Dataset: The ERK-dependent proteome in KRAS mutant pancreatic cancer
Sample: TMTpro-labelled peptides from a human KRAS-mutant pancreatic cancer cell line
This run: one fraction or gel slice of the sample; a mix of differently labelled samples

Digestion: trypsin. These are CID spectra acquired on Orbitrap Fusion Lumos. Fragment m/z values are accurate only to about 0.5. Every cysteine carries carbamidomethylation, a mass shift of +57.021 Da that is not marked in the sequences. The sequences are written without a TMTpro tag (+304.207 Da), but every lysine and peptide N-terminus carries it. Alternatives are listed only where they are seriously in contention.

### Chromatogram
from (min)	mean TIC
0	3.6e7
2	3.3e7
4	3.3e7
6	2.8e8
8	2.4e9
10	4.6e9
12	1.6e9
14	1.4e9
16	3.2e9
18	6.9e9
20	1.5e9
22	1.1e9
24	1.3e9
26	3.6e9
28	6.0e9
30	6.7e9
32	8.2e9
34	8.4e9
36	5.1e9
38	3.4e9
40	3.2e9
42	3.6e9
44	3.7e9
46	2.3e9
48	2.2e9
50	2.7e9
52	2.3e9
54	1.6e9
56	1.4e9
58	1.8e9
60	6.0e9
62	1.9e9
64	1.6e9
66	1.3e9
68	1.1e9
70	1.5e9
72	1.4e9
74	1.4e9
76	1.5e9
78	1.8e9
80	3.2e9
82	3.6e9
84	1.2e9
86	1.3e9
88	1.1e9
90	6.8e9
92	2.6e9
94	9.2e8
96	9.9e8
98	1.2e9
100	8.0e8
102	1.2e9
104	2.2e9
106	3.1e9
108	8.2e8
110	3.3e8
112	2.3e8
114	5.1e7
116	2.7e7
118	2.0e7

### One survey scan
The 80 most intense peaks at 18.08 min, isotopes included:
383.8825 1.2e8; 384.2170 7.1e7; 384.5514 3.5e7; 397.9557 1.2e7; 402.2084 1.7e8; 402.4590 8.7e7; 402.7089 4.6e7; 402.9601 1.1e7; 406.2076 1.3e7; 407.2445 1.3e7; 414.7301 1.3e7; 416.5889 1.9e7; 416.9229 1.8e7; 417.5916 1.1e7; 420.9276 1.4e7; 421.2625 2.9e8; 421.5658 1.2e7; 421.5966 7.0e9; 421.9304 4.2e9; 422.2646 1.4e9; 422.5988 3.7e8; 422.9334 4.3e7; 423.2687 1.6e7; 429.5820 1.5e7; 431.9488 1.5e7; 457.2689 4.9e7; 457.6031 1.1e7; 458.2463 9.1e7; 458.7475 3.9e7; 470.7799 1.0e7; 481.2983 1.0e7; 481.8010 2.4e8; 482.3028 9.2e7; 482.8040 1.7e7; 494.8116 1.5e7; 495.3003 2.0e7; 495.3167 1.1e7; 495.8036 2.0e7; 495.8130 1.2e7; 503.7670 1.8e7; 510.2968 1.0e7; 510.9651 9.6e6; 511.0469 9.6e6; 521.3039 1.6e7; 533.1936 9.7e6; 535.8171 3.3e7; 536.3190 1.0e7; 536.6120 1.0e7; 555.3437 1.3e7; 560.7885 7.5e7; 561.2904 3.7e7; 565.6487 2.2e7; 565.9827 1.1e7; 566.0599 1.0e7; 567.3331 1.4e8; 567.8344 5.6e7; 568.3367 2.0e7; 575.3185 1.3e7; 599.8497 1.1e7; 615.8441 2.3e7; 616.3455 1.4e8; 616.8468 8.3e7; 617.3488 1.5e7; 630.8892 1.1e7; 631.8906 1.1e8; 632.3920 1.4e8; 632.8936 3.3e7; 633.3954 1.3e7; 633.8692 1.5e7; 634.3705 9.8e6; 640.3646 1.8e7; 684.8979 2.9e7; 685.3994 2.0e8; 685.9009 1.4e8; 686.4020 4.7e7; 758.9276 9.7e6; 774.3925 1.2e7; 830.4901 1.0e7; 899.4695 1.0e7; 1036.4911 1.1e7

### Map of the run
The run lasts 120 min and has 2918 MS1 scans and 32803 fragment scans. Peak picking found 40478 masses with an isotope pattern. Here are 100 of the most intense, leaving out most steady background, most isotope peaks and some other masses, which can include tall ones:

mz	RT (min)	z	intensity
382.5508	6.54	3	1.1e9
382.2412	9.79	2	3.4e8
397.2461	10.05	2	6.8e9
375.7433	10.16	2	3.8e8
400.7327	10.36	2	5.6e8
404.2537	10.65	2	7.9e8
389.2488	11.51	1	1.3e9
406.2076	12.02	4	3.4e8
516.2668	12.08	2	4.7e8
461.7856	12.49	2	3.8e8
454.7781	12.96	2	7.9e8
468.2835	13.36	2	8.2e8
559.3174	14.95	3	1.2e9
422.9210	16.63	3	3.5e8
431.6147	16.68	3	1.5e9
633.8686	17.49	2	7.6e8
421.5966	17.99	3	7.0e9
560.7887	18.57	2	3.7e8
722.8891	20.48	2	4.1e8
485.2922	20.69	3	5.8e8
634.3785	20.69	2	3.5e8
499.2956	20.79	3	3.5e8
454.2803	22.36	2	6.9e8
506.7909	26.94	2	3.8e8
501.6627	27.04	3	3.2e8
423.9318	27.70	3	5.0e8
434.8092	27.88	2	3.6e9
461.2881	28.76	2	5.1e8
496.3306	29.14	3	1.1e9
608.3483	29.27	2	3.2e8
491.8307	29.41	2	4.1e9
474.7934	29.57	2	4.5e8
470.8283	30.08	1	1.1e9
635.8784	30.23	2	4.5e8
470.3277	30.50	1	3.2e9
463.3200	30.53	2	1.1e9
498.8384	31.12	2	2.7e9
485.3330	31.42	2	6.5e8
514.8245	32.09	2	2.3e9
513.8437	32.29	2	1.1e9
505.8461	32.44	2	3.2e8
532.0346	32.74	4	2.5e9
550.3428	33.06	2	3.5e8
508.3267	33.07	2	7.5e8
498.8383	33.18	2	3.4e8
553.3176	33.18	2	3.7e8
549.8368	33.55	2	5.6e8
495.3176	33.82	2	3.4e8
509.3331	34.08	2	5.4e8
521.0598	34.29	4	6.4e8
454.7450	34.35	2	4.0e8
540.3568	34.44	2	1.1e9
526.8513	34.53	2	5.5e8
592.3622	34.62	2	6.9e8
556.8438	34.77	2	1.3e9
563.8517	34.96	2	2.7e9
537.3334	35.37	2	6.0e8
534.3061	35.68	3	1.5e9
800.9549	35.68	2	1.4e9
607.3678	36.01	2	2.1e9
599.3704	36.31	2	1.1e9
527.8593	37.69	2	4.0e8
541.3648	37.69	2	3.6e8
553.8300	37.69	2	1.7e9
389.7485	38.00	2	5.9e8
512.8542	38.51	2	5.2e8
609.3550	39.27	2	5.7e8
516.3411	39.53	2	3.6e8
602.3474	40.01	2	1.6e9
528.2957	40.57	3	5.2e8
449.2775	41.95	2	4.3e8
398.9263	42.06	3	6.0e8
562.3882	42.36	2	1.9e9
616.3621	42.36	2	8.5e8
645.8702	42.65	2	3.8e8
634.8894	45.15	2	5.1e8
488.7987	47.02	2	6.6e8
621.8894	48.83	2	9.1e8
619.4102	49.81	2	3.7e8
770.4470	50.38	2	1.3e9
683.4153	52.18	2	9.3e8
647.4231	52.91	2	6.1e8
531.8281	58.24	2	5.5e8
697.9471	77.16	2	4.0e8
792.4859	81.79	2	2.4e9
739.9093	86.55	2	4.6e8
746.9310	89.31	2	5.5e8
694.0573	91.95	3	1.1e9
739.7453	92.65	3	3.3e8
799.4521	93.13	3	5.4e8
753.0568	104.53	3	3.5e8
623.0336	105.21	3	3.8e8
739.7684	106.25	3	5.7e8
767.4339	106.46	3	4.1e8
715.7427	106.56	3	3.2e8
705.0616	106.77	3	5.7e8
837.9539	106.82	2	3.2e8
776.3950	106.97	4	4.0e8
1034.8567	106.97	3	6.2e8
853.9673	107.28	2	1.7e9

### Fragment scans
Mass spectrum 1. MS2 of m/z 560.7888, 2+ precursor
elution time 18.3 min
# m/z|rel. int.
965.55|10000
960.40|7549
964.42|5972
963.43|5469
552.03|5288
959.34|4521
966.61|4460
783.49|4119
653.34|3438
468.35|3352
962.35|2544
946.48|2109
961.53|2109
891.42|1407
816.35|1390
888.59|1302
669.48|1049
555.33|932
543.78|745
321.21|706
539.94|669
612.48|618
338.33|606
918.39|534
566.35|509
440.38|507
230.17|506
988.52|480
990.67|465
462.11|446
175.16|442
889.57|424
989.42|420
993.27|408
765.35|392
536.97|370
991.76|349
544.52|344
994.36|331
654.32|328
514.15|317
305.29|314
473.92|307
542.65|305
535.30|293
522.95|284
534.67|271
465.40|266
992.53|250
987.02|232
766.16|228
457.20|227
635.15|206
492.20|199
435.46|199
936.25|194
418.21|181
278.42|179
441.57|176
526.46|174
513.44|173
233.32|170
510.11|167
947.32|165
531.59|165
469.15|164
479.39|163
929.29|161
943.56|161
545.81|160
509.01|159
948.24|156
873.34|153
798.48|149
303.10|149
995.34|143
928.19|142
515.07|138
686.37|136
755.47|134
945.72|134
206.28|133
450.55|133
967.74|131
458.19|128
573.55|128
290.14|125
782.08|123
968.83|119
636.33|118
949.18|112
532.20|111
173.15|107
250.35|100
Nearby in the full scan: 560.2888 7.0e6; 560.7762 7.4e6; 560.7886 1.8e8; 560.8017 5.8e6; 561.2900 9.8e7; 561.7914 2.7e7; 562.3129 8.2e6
Candidates: {"YSGGNYR": "98%"}
Fragment annotation:
mz,ion
175.16,y1
338.33,y2
566.35,y5
653.34,y6
468.35,b1
555.33,b2
612.48,b3
669.48,b4
783.49,b5
946.48,b6
321.21,y2-NH3
440.38,a1
552.03,parent-H2O(2+)
654.32,y6 iso1
947.32,b6 iso1

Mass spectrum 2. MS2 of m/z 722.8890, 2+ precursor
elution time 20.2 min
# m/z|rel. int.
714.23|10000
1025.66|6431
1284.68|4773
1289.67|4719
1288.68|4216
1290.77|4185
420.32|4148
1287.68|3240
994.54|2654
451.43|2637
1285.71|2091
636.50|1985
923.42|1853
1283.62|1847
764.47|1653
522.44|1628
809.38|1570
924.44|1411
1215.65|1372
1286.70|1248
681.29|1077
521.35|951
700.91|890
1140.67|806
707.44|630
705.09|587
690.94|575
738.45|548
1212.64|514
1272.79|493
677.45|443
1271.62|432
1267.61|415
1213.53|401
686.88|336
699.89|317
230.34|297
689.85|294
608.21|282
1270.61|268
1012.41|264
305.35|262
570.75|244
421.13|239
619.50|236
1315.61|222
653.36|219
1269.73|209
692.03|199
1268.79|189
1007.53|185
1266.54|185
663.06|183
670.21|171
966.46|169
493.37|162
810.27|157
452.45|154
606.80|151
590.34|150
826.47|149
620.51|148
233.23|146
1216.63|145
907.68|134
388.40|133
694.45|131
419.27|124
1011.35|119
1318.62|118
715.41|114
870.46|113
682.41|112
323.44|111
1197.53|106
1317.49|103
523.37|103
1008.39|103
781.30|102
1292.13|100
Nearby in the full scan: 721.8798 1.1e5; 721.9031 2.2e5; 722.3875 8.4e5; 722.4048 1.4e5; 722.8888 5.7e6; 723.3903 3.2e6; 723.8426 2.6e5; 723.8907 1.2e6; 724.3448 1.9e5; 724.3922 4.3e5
Candidates: {"DTCGANAK": "99%"}
Fragment annotation:
mz,ion
451.43,y1
522.44,y2
636.50,y3
707.44,y4
764.47,y5
1025.66,y7
420.32,b1
521.35,b2
681.29,b3
738.45,b4
809.38,b5
923.42,b6
994.54,b7
619.50,y3-NH3
653.36,a3
714.23,parent-H2O(2+)
421.13,b1 iso1
452.45,y1 iso1
523.37,y2 iso1
682.41,b3 iso1
810.27,b5 iso1

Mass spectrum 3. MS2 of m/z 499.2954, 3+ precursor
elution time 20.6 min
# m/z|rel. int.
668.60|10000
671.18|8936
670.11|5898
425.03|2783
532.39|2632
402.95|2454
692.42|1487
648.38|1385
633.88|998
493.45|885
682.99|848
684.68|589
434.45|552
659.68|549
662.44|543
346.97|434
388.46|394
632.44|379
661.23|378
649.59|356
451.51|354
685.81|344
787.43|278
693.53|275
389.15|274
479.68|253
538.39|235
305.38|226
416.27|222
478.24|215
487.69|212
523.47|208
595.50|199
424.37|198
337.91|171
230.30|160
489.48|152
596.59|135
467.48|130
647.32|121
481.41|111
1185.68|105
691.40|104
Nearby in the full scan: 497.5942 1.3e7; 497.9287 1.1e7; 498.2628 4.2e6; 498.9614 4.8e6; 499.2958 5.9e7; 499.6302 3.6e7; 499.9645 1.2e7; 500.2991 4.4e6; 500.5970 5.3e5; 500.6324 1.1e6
Candidates: {"EVDRPGSK": "99%"}
Fragment annotation:
mz,ion
538.39,y2
595.50,y3
692.42,y4
346.97,y4(2+)
425.03,y5(2+)
648.38,b3
402.95,b4(2+)
787.43,b4-NH3
493.45,parent-H2O(3+)
693.53,y4 iso1

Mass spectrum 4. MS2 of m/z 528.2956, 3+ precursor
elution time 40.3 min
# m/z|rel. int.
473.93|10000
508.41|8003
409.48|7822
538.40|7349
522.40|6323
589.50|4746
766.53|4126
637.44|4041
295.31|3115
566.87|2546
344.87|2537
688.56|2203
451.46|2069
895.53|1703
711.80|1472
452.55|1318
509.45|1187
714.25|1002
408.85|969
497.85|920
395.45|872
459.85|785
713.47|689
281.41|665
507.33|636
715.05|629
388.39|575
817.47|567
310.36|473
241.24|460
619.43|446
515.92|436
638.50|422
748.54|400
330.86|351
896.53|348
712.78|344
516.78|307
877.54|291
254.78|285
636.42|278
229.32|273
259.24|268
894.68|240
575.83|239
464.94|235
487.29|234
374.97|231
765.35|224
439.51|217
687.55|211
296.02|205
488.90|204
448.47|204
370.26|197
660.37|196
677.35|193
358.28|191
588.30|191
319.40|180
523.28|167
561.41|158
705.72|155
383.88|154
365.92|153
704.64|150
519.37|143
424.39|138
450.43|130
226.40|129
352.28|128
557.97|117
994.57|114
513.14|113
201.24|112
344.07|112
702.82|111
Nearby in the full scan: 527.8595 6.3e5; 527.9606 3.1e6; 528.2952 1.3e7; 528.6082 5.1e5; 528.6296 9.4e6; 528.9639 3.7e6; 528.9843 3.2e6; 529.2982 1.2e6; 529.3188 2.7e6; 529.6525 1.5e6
Candidates: {"FHVEEEGK": "99%"}
Fragment annotation:
mz,ion
451.46,y1
508.41,y2
254.78,y2(2+)
637.44,y3
766.53,y4
895.53,y5
448.47,y5(2+)
497.85,y6(2+)
589.50,b2
295.31,b2(2+)
688.56,b3
344.87,b3(2+)
817.47,b4
409.48,b4(2+)
473.93,b5(2+)
538.40,b6(2+)
619.43,y3-H2O
748.54,y4-H2O
877.54,y5-H2O
522.40,parent-H2O(3+)
509.45,y2 iso1
638.50,y3 iso1
896.53,y5 iso1

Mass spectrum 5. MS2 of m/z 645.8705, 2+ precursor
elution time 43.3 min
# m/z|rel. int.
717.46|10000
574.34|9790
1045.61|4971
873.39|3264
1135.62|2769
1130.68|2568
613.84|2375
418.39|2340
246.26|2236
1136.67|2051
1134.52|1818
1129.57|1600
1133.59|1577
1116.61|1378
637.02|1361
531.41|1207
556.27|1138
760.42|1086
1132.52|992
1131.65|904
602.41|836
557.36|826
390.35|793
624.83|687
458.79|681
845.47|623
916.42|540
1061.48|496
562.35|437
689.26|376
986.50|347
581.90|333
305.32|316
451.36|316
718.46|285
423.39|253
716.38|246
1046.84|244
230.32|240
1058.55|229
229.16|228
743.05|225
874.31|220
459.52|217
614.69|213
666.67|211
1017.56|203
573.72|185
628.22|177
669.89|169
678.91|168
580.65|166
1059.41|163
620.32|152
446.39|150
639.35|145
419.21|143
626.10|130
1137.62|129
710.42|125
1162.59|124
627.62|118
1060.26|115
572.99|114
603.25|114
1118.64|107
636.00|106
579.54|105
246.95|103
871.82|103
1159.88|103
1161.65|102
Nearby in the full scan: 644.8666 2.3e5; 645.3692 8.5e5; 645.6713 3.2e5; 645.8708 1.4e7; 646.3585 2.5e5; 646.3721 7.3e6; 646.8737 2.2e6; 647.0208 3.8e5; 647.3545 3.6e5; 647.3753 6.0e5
Candidates: {"LLADQAEAR": "99%"}
Fragment annotation:
mz,ion
246.26,y2
574.34,y5
689.26,y6
760.42,y7
873.39,y8
418.39,b1
531.41,b2
602.41,b3
717.46,b4
845.47,b5
916.42,b6
1045.61,b7
1116.61,b8
229.16,y2-NH3
556.27,y5-H2O
390.35,a1
1017.56,a7
637.02,parent-H2O(2+)
419.21,b1 iso1
603.25,b3 iso1
718.46,b4 iso1
874.31,y8 iso1

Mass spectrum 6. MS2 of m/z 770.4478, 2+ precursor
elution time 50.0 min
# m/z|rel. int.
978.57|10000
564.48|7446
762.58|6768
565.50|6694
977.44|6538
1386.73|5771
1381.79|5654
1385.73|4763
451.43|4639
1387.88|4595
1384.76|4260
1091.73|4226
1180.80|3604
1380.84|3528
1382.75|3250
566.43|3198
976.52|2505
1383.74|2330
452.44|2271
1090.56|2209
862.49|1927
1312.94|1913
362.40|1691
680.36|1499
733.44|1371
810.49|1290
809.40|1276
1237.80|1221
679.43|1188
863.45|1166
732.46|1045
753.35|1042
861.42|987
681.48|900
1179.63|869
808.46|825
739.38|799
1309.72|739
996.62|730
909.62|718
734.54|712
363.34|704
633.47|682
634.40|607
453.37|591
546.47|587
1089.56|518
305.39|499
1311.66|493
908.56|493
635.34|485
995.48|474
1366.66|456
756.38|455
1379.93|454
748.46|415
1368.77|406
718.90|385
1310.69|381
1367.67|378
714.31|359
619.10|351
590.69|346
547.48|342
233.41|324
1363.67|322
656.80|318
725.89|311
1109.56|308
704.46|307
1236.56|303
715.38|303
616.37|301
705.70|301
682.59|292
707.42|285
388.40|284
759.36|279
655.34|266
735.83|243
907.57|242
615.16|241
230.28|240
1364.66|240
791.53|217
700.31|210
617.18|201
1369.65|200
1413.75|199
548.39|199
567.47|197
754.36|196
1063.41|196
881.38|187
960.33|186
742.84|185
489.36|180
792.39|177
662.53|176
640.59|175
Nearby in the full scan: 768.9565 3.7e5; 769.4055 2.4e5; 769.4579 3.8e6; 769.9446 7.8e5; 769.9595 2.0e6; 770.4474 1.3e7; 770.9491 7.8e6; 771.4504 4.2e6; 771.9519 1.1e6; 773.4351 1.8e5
Candidates: {"GPSSVEDIK": "99%"}
Fragment annotation:
mz,ion
451.43,y1
564.48,y2
679.43,y3
808.46,y4
907.57,y5
362.40,b1
633.47,b4
732.46,b5
861.42,b6
976.52,b7
1089.56,b8
791.53,y4-NH3
704.46,a5

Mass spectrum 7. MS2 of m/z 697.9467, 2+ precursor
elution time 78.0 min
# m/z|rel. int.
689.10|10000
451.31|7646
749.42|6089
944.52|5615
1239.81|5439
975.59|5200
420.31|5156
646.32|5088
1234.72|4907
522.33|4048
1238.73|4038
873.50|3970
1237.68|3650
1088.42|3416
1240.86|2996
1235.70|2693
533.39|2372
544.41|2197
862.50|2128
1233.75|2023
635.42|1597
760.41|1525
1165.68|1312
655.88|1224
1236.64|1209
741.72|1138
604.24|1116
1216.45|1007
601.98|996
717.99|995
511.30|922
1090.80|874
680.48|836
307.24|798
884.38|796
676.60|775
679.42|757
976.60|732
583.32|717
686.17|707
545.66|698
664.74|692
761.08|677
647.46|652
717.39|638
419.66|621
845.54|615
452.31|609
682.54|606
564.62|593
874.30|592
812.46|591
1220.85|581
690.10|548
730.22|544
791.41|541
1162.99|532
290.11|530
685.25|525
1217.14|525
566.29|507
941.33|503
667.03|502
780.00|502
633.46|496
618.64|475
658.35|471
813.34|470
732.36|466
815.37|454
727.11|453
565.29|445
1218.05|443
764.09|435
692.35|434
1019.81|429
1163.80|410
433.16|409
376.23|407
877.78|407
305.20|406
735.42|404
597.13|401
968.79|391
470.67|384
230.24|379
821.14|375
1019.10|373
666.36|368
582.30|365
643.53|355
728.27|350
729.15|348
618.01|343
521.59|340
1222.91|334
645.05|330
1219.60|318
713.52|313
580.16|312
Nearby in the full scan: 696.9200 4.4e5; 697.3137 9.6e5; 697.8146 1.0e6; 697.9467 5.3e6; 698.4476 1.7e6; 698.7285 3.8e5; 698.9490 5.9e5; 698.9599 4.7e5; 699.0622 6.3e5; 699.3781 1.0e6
Candidates: {"DLINLAK": "98%"}
Fragment annotation:
mz,ion
451.31,y1
522.33,y2
635.42,y3
749.42,y4
862.50,y5
975.59,y6
420.31,b1
533.39,b2
646.32,b3
760.41,b4
873.50,b5
944.52,b6
689.10,parent-H2O(2+)
452.31,y1 iso1
647.46,b3 iso1
976.60,y6 iso1

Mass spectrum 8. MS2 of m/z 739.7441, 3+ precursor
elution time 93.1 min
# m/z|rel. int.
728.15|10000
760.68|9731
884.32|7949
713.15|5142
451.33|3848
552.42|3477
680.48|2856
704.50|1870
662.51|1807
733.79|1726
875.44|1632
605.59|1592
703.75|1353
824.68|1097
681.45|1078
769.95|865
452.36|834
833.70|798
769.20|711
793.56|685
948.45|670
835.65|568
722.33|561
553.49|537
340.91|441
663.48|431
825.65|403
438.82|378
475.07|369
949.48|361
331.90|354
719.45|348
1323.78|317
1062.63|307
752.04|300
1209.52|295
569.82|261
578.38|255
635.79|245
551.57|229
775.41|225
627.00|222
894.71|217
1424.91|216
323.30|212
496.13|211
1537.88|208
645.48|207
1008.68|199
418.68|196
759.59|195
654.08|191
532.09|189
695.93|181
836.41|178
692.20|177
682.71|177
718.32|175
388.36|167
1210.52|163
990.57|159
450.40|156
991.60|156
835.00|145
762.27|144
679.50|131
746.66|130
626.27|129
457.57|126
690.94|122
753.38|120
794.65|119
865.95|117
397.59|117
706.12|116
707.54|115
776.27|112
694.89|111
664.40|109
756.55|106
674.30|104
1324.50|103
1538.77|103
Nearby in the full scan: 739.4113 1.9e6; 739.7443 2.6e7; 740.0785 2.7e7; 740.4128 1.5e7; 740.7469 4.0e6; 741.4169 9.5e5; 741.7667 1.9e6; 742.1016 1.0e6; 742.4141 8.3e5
Candidates: {"CQLEINFNTLQTK": "99%"}
Fragment annotation:
mz,ion
451.33,y1
552.42,y2
680.48,y3
340.91,y3(2+)
793.56,y4
894.71,y5
1008.68,y6
578.38,y7(2+)
948.45,b5
1062.63,b6
1209.52,b7
605.59,b7(2+)
1323.78,b8
713.15,b9(2+)
1537.88,b10
833.70,b11(2+)
884.32,b12(2+)
703.75,b9-H2O(2+)
760.68,b10-H2O(2+)
824.68,b11-H2O(2+)
662.51,b8(2+) or y3-H2O
875.44,b12-H2O(2+) or b12-NH3(2+)
733.79,parent-H2O(3+)
452.36,y1 iso1
553.49,y2 iso1
681.45,y3 iso1
794.65,y4 iso1
949.48,b5 iso1
1210.52,b7 iso1
1538.77,b10 iso1

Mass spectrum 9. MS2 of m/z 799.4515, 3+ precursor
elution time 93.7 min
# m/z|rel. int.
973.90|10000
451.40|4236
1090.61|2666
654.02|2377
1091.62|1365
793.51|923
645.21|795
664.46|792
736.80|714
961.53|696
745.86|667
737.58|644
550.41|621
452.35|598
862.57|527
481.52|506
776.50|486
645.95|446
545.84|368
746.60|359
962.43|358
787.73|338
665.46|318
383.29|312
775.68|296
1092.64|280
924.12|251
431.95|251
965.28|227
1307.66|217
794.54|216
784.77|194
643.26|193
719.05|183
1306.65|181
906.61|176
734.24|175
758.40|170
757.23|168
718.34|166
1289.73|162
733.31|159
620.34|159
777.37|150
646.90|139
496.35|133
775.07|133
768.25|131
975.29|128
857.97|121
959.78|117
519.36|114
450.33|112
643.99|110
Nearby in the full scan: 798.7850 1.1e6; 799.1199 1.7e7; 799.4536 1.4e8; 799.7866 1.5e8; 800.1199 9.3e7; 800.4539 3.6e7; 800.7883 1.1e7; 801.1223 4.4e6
Candidates: {"TITLEVEPSDTIENVK": "99%"}
Fragment annotation:
mz,ion
451.40,y1
550.41,y2
664.46,y3
793.51,y4
654.02,y9(2+)
862.57,b5
961.53,b6
1090.61,b7
745.86,b11(2+)
924.12,b14(2+)
973.90,b15(2+)
776.50,y4-NH3
452.35,y1 iso1
665.46,y3 iso1
777.37,y4-NH3 iso1
794.54,y4 iso1
962.43,b6 iso1
1091.62,b7 iso1

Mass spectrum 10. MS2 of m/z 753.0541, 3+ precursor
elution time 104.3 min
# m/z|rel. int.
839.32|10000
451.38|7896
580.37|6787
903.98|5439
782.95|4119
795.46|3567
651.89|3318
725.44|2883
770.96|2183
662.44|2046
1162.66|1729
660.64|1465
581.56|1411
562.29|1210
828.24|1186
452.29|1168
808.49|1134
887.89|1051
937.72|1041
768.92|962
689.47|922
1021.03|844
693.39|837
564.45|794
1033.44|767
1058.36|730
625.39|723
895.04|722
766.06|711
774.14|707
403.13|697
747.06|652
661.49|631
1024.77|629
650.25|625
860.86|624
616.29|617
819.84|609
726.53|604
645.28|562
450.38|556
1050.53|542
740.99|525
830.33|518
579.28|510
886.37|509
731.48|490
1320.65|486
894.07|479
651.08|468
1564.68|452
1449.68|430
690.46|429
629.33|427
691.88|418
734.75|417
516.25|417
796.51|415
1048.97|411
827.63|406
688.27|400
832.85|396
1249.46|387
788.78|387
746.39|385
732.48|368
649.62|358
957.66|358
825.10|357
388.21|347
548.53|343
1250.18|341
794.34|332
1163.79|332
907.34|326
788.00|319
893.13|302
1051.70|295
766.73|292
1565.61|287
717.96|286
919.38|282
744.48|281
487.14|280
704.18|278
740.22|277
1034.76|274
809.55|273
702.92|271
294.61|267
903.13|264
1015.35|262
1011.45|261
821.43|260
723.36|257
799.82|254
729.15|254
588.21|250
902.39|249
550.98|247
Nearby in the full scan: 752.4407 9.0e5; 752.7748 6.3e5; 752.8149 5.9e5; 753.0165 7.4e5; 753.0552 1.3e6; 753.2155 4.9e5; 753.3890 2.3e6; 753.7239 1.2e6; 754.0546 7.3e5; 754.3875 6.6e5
Candidates: {"FGYVDFESAEDLEK": "99%"}
Fragment annotation:
mz,ion
451.38,y1
580.37,y2
693.39,y3
808.49,y4
937.72,y5
548.53,y7(2+)
886.37,b5
1033.44,b6
1162.66,b7
1320.65,b9
660.64,b9(2+)
1449.68,b10
725.44,b10(2+)
1564.68,b11
782.95,b11(2+)
839.32,b12(2+)
562.29,y2-H2O
651.89,b9-H2O(2+)
581.56,y2 iso1
809.55,y4 iso1
1163.79,b7 iso1
1565.61,b11 iso1

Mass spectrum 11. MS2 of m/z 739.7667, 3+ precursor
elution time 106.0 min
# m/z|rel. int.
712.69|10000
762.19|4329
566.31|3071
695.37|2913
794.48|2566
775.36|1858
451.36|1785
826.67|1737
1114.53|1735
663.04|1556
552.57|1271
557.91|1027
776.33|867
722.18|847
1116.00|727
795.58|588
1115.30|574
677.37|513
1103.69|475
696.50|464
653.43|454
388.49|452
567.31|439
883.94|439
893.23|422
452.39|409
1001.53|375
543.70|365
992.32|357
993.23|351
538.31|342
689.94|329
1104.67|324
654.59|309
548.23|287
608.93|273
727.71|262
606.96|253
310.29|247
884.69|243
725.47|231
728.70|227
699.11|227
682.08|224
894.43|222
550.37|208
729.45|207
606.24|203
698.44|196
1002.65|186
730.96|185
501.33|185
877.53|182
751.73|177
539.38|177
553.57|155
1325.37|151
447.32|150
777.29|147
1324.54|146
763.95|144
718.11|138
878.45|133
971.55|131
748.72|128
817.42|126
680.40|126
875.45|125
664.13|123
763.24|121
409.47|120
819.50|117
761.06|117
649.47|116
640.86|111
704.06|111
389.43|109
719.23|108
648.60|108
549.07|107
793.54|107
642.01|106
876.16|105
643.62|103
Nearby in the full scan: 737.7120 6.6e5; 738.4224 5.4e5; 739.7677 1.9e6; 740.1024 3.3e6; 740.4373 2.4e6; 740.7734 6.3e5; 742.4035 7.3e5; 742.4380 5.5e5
Candidates: {"IEEVPELPLVVEDK": "99%"}
Fragment annotation:
mz,ion
451.36,y1
566.31,y2
695.37,y3
794.48,y4
1103.69,y7
552.57,y7(2+)
608.93,y8(2+)
722.18,y10(2+)
775.36,b4
1001.53,b6
1114.53,b7
557.91,b7(2+)
606.24,b8(2+)
663.04,b9(2+)
712.69,b10(2+)
762.19,b11(2+)
826.67,b12(2+)
883.94,b13(2+)
548.23,y2-H2O
677.37,y3-H2O
452.39,y1 iso1
549.07,y2-H2O iso1
567.31,y2 iso1
696.50,y3 iso1
776.33,b4 iso1
795.58,y4 iso1
1002.65,b6 iso1
1104.67,y7 iso1

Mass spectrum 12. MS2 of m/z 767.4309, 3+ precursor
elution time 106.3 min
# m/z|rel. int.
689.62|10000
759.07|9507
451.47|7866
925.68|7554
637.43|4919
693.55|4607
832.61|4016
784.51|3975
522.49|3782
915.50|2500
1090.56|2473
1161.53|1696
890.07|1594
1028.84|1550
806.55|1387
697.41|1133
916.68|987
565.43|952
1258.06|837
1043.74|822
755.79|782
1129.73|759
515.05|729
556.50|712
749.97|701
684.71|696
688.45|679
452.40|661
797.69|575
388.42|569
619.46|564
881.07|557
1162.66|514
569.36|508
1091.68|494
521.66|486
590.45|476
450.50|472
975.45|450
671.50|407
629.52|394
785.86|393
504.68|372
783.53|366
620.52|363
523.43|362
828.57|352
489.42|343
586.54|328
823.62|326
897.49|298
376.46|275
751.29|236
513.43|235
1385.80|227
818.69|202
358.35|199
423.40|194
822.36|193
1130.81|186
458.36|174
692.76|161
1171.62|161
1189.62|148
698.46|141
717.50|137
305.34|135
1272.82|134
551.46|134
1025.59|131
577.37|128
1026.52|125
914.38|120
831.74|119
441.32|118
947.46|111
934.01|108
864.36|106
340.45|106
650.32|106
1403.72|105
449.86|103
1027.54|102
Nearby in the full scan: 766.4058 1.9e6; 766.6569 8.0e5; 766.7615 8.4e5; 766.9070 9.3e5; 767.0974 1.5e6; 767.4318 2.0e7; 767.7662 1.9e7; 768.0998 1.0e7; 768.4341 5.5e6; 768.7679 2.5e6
Candidates: {"ALTVPELTQQMFDAK": "99%"}
Fragment annotation:
mz,ion
451.47,y1
522.49,y2
637.43,y3
784.51,y4
1043.74,y6
586.54,y7(2+)
1272.82,y8
806.55,y11(2+)
376.46,b1
489.42,b2
590.45,b3
689.62,b4
1028.84,b7
515.05,b7(2+)
1129.73,b8
565.43,b8(2+)
1258.06,b9
629.52,b9(2+)
759.07,b11(2+)
832.61,b12(2+)
890.07,b13(2+)
925.68,b14(2+)
619.46,y3-H2O
671.50,b4-H2O
556.50,b8-H2O(2+)
823.62,b12-H2O(2+)
881.07,b13-H2O(2+)
693.55,y9(2+) or b10(2+)
915.50,y5 or b6
452.40,y1 iso1
523.43,y2 iso1
1130.81,b8 iso1

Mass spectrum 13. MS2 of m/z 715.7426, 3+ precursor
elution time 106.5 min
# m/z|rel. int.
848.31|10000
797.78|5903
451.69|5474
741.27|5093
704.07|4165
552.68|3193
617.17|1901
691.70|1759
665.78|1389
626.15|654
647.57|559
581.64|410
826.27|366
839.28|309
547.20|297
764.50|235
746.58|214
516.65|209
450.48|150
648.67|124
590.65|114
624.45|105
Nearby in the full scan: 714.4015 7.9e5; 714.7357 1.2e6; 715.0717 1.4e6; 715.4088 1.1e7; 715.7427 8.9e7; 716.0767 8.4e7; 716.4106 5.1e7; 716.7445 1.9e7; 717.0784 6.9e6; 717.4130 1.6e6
Candidates: {"TFAPEEISAMVLTK": "90%"}
Fragment annotation:
mz,ion
451.69,y1
552.68,y2
665.78,y3
547.20,b7(2+)
626.15,b9(2+)
691.70,b10(2+)
741.27,b11(2+)
848.31,b13(2+)
647.57,y3-H2O
581.64,b8-H2O(2+)
617.17,b9-H2O(2+)
839.28,b13-H2O(2+)
648.67,y3-H2O iso1

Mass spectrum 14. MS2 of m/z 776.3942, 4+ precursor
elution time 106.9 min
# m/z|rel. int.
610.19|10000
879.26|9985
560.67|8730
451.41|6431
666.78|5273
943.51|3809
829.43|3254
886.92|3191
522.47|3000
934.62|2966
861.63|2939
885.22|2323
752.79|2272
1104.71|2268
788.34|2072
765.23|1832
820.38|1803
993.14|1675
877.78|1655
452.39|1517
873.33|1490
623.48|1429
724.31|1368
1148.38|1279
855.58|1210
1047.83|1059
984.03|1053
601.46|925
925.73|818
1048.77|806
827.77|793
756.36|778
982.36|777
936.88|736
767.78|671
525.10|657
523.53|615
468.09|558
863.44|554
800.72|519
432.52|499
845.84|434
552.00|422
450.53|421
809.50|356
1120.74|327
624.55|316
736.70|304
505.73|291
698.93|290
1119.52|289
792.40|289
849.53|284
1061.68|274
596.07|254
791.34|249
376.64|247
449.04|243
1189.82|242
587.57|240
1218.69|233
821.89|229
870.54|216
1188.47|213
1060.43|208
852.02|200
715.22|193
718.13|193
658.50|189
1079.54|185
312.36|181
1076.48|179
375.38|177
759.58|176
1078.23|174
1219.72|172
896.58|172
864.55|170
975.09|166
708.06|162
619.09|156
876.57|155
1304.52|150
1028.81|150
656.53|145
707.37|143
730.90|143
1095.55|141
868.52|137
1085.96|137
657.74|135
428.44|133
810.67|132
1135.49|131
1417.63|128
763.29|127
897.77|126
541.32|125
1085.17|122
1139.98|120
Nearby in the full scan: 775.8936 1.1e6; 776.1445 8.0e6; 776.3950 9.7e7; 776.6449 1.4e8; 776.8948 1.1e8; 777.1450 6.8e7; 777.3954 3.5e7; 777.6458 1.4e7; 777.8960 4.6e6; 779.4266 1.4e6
Candidates: {"AEGSDVANAVLDGADCIMLSGETAK": "99%"}
Fragment annotation:
mz,ion
451.41,y1
522.47,y2
623.48,y3
809.50,y5
449.04,y6(2+)
765.23,y11(2+)
800.72,y12(2+)
886.92,y14(2+)
1120.74,y19(2+)
863.44,b6
934.62,b7
1119.52,b9
560.67,b9(2+)
1218.69,b10
610.19,b10(2+)
724.31,b12(2+)
752.79,b13(2+)
788.34,b14(2+)
925.73,b16(2+)
1047.83,b18(2+)
452.39,y1 iso1
523.53,y2 iso1
624.55,y3 iso1
810.67,y5 iso1
864.55,b6 iso1
1219.72,b10 iso1

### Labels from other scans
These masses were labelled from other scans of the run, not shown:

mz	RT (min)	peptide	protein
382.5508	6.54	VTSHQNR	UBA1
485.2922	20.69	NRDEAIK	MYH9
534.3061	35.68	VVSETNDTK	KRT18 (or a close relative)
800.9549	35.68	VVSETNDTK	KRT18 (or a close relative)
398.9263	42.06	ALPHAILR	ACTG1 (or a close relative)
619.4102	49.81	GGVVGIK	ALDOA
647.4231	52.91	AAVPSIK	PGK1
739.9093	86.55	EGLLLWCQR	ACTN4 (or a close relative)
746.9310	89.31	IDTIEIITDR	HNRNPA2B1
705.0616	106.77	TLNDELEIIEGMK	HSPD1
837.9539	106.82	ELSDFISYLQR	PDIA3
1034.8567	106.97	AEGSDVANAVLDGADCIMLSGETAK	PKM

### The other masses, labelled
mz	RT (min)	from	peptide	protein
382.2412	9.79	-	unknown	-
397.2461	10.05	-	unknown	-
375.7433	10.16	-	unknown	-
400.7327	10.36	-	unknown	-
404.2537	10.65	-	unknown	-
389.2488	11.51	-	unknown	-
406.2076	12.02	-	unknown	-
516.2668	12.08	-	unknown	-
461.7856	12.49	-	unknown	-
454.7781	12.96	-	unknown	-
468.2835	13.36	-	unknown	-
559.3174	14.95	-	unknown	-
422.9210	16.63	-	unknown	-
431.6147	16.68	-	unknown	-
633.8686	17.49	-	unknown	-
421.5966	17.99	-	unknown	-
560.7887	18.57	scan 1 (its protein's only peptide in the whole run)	YSGGNYR	RBM3 (rests on one peptide)
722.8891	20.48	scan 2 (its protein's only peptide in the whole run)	DTCGANAK	BANF1 (rests on one peptide)
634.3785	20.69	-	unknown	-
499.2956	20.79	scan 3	EVDRPGSK	RPL3
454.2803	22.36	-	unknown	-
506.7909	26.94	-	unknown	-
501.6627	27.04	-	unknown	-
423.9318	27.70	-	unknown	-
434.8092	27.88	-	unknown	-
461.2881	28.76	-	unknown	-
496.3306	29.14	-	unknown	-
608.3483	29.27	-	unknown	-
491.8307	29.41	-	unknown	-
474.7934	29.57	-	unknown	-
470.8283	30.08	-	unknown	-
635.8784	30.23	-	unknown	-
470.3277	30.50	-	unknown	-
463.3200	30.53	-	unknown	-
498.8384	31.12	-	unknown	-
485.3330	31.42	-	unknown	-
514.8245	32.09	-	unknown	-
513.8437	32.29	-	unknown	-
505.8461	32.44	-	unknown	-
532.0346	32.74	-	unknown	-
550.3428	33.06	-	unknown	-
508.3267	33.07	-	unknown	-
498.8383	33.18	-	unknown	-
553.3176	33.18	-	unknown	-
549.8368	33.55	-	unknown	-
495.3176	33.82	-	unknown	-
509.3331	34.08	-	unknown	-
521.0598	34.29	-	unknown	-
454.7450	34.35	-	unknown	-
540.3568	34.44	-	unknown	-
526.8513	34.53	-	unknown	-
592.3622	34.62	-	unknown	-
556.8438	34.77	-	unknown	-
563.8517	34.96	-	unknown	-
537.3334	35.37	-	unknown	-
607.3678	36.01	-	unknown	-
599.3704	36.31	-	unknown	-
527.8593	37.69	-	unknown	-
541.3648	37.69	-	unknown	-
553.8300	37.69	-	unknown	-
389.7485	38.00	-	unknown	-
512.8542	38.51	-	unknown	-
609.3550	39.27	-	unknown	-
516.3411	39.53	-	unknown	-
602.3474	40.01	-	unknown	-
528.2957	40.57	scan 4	FHVEEEGK	PGK1 (or a close relative)
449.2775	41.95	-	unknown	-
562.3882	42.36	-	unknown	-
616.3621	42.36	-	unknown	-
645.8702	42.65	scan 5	LLADQAEAR	RPL19
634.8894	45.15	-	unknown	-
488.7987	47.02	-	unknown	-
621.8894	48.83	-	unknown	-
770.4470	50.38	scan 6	GPSSVEDIK	NPM1
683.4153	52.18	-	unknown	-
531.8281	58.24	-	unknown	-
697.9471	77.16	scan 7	DLINLAK	FBL
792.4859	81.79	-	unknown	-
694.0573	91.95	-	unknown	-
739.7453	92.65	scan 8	CQLEINFNTLQTK	ACTN4 (or a close relative)
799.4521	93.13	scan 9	TITLEVEPSDTIENVK	RPS27A (or a close relative)
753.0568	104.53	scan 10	FGYVDFESAEDLEK	NCL
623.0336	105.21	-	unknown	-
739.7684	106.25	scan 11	IEEVPELPLVVEDK	RPL4
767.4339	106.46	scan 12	ALTVPELTQQMFDAK	TUBB4A (or a close relative)
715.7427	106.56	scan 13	TFAPEEISAMVLTK	HSPA5
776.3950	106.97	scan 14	AEGSDVANAVLDGADCIMLSGETAK	PKM
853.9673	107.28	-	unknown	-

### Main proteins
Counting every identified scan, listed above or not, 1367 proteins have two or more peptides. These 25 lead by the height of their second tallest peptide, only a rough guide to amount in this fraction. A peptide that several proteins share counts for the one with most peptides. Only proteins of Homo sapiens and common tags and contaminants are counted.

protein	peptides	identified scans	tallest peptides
Elongation factor 1-alpha 1 (EEF1A1, P68104) (or a close relative)	6	35	2.0e9 7.9e8 5.4e6
Actin, cytoplasmic 2 (ACTG1, P63261)	14	91	2.0e9 6.0e8 2.2e8
Phosphoglycerate kinase 1 (PGK1, P00558)	9	35	6.1e8 5.2e8 4.1e7
Fructose-bisphosphate aldolase A (ALDOA, P04075)	10	21	1.6e9 3.7e8 2.9e8
Alpha-actinin-4 (ACTN4, O43707)	14	46	4.6e8 3.3e8 2.1e8
Myosin-9 (MYH9, P35579)	15	59	5.8e8 2.8e8 4.3e7
Pyruvate kinase PKM (PKM, P14618)	5	53	6.2e8 2.5e8 1.4e8
Neuroblast differentiation-associated protein AHNAK (AHNAK, Q09666)	29	121	1.8e8 1.7e8 1.4e8
Fascin (FSCN1, Q16658)	3	7	2.0e8 1.7e8 2.0e6
Keratin, type I cytoskeletal 18 (KRT18, P05783)	7	89	1.5e9 1.6e8 8.5e6
ATP synthase F(1) complex subunit alpha, mitochondrial (ATP5F1A, P25705)	4	11	2.4e8 1.4e8 7.6e7
Stress-induced-phosphoprotein 1 (STIP1, P31948)	4	7	1.4e8 1.4e8 2.3e6
Elongation factor 1-gamma (EEF1G, P26641)	8	37	3.1e8 1.3e8 6.8e7
ATP-dependent 6-phosphofructokinase, platelet type (PFKP, Q01813)	5	11	2.5e8 1.3e8 1.9e6
Endoplasmic reticulum chaperone BiP (HSPA5, P11021)	2	17	3.2e8 1.2e8
Filamin-A (FLNA, P21333)	13	34	1.1e8 1.1e8 3.4e7
Leucine-rich PPR motif-containing protein, mitochondrial (LRPPRC, P42704)	14	28	1.2e8 1.1e8 6.4e7
Small ribosomal subunit protein eS12 (RPS12, P25398)	4	17	1.3e8 1.1e8 6.1e6
Annexin A5 (ANXA5, P08758)	2	7	1.3e8 9.6e7
Nucleolin (NCL, P19338)	5	26	3.5e8 9.4e7 4.8e6
Probable ATP-dependent RNA helicase DDX17 (DDX17, Q92841)	4	5	1.1e8 9.3e7 2.3e6
Nucleophosmin (NPM1, P06748)	2	12	1.3e9 8.4e7
Large ribosomal subunit protein uL4 (RPL4, P36578)	5	19	5.7e8 8.3e7 6.9e7
Peptidyl-prolyl cis-trans isomerase A (PPIA, P62937)	6	23	1.1e8 8.2e7 2.2e7
Filamin-B (FLNB, O75369)	16	38	8.0e7 7.9e7 7.4e7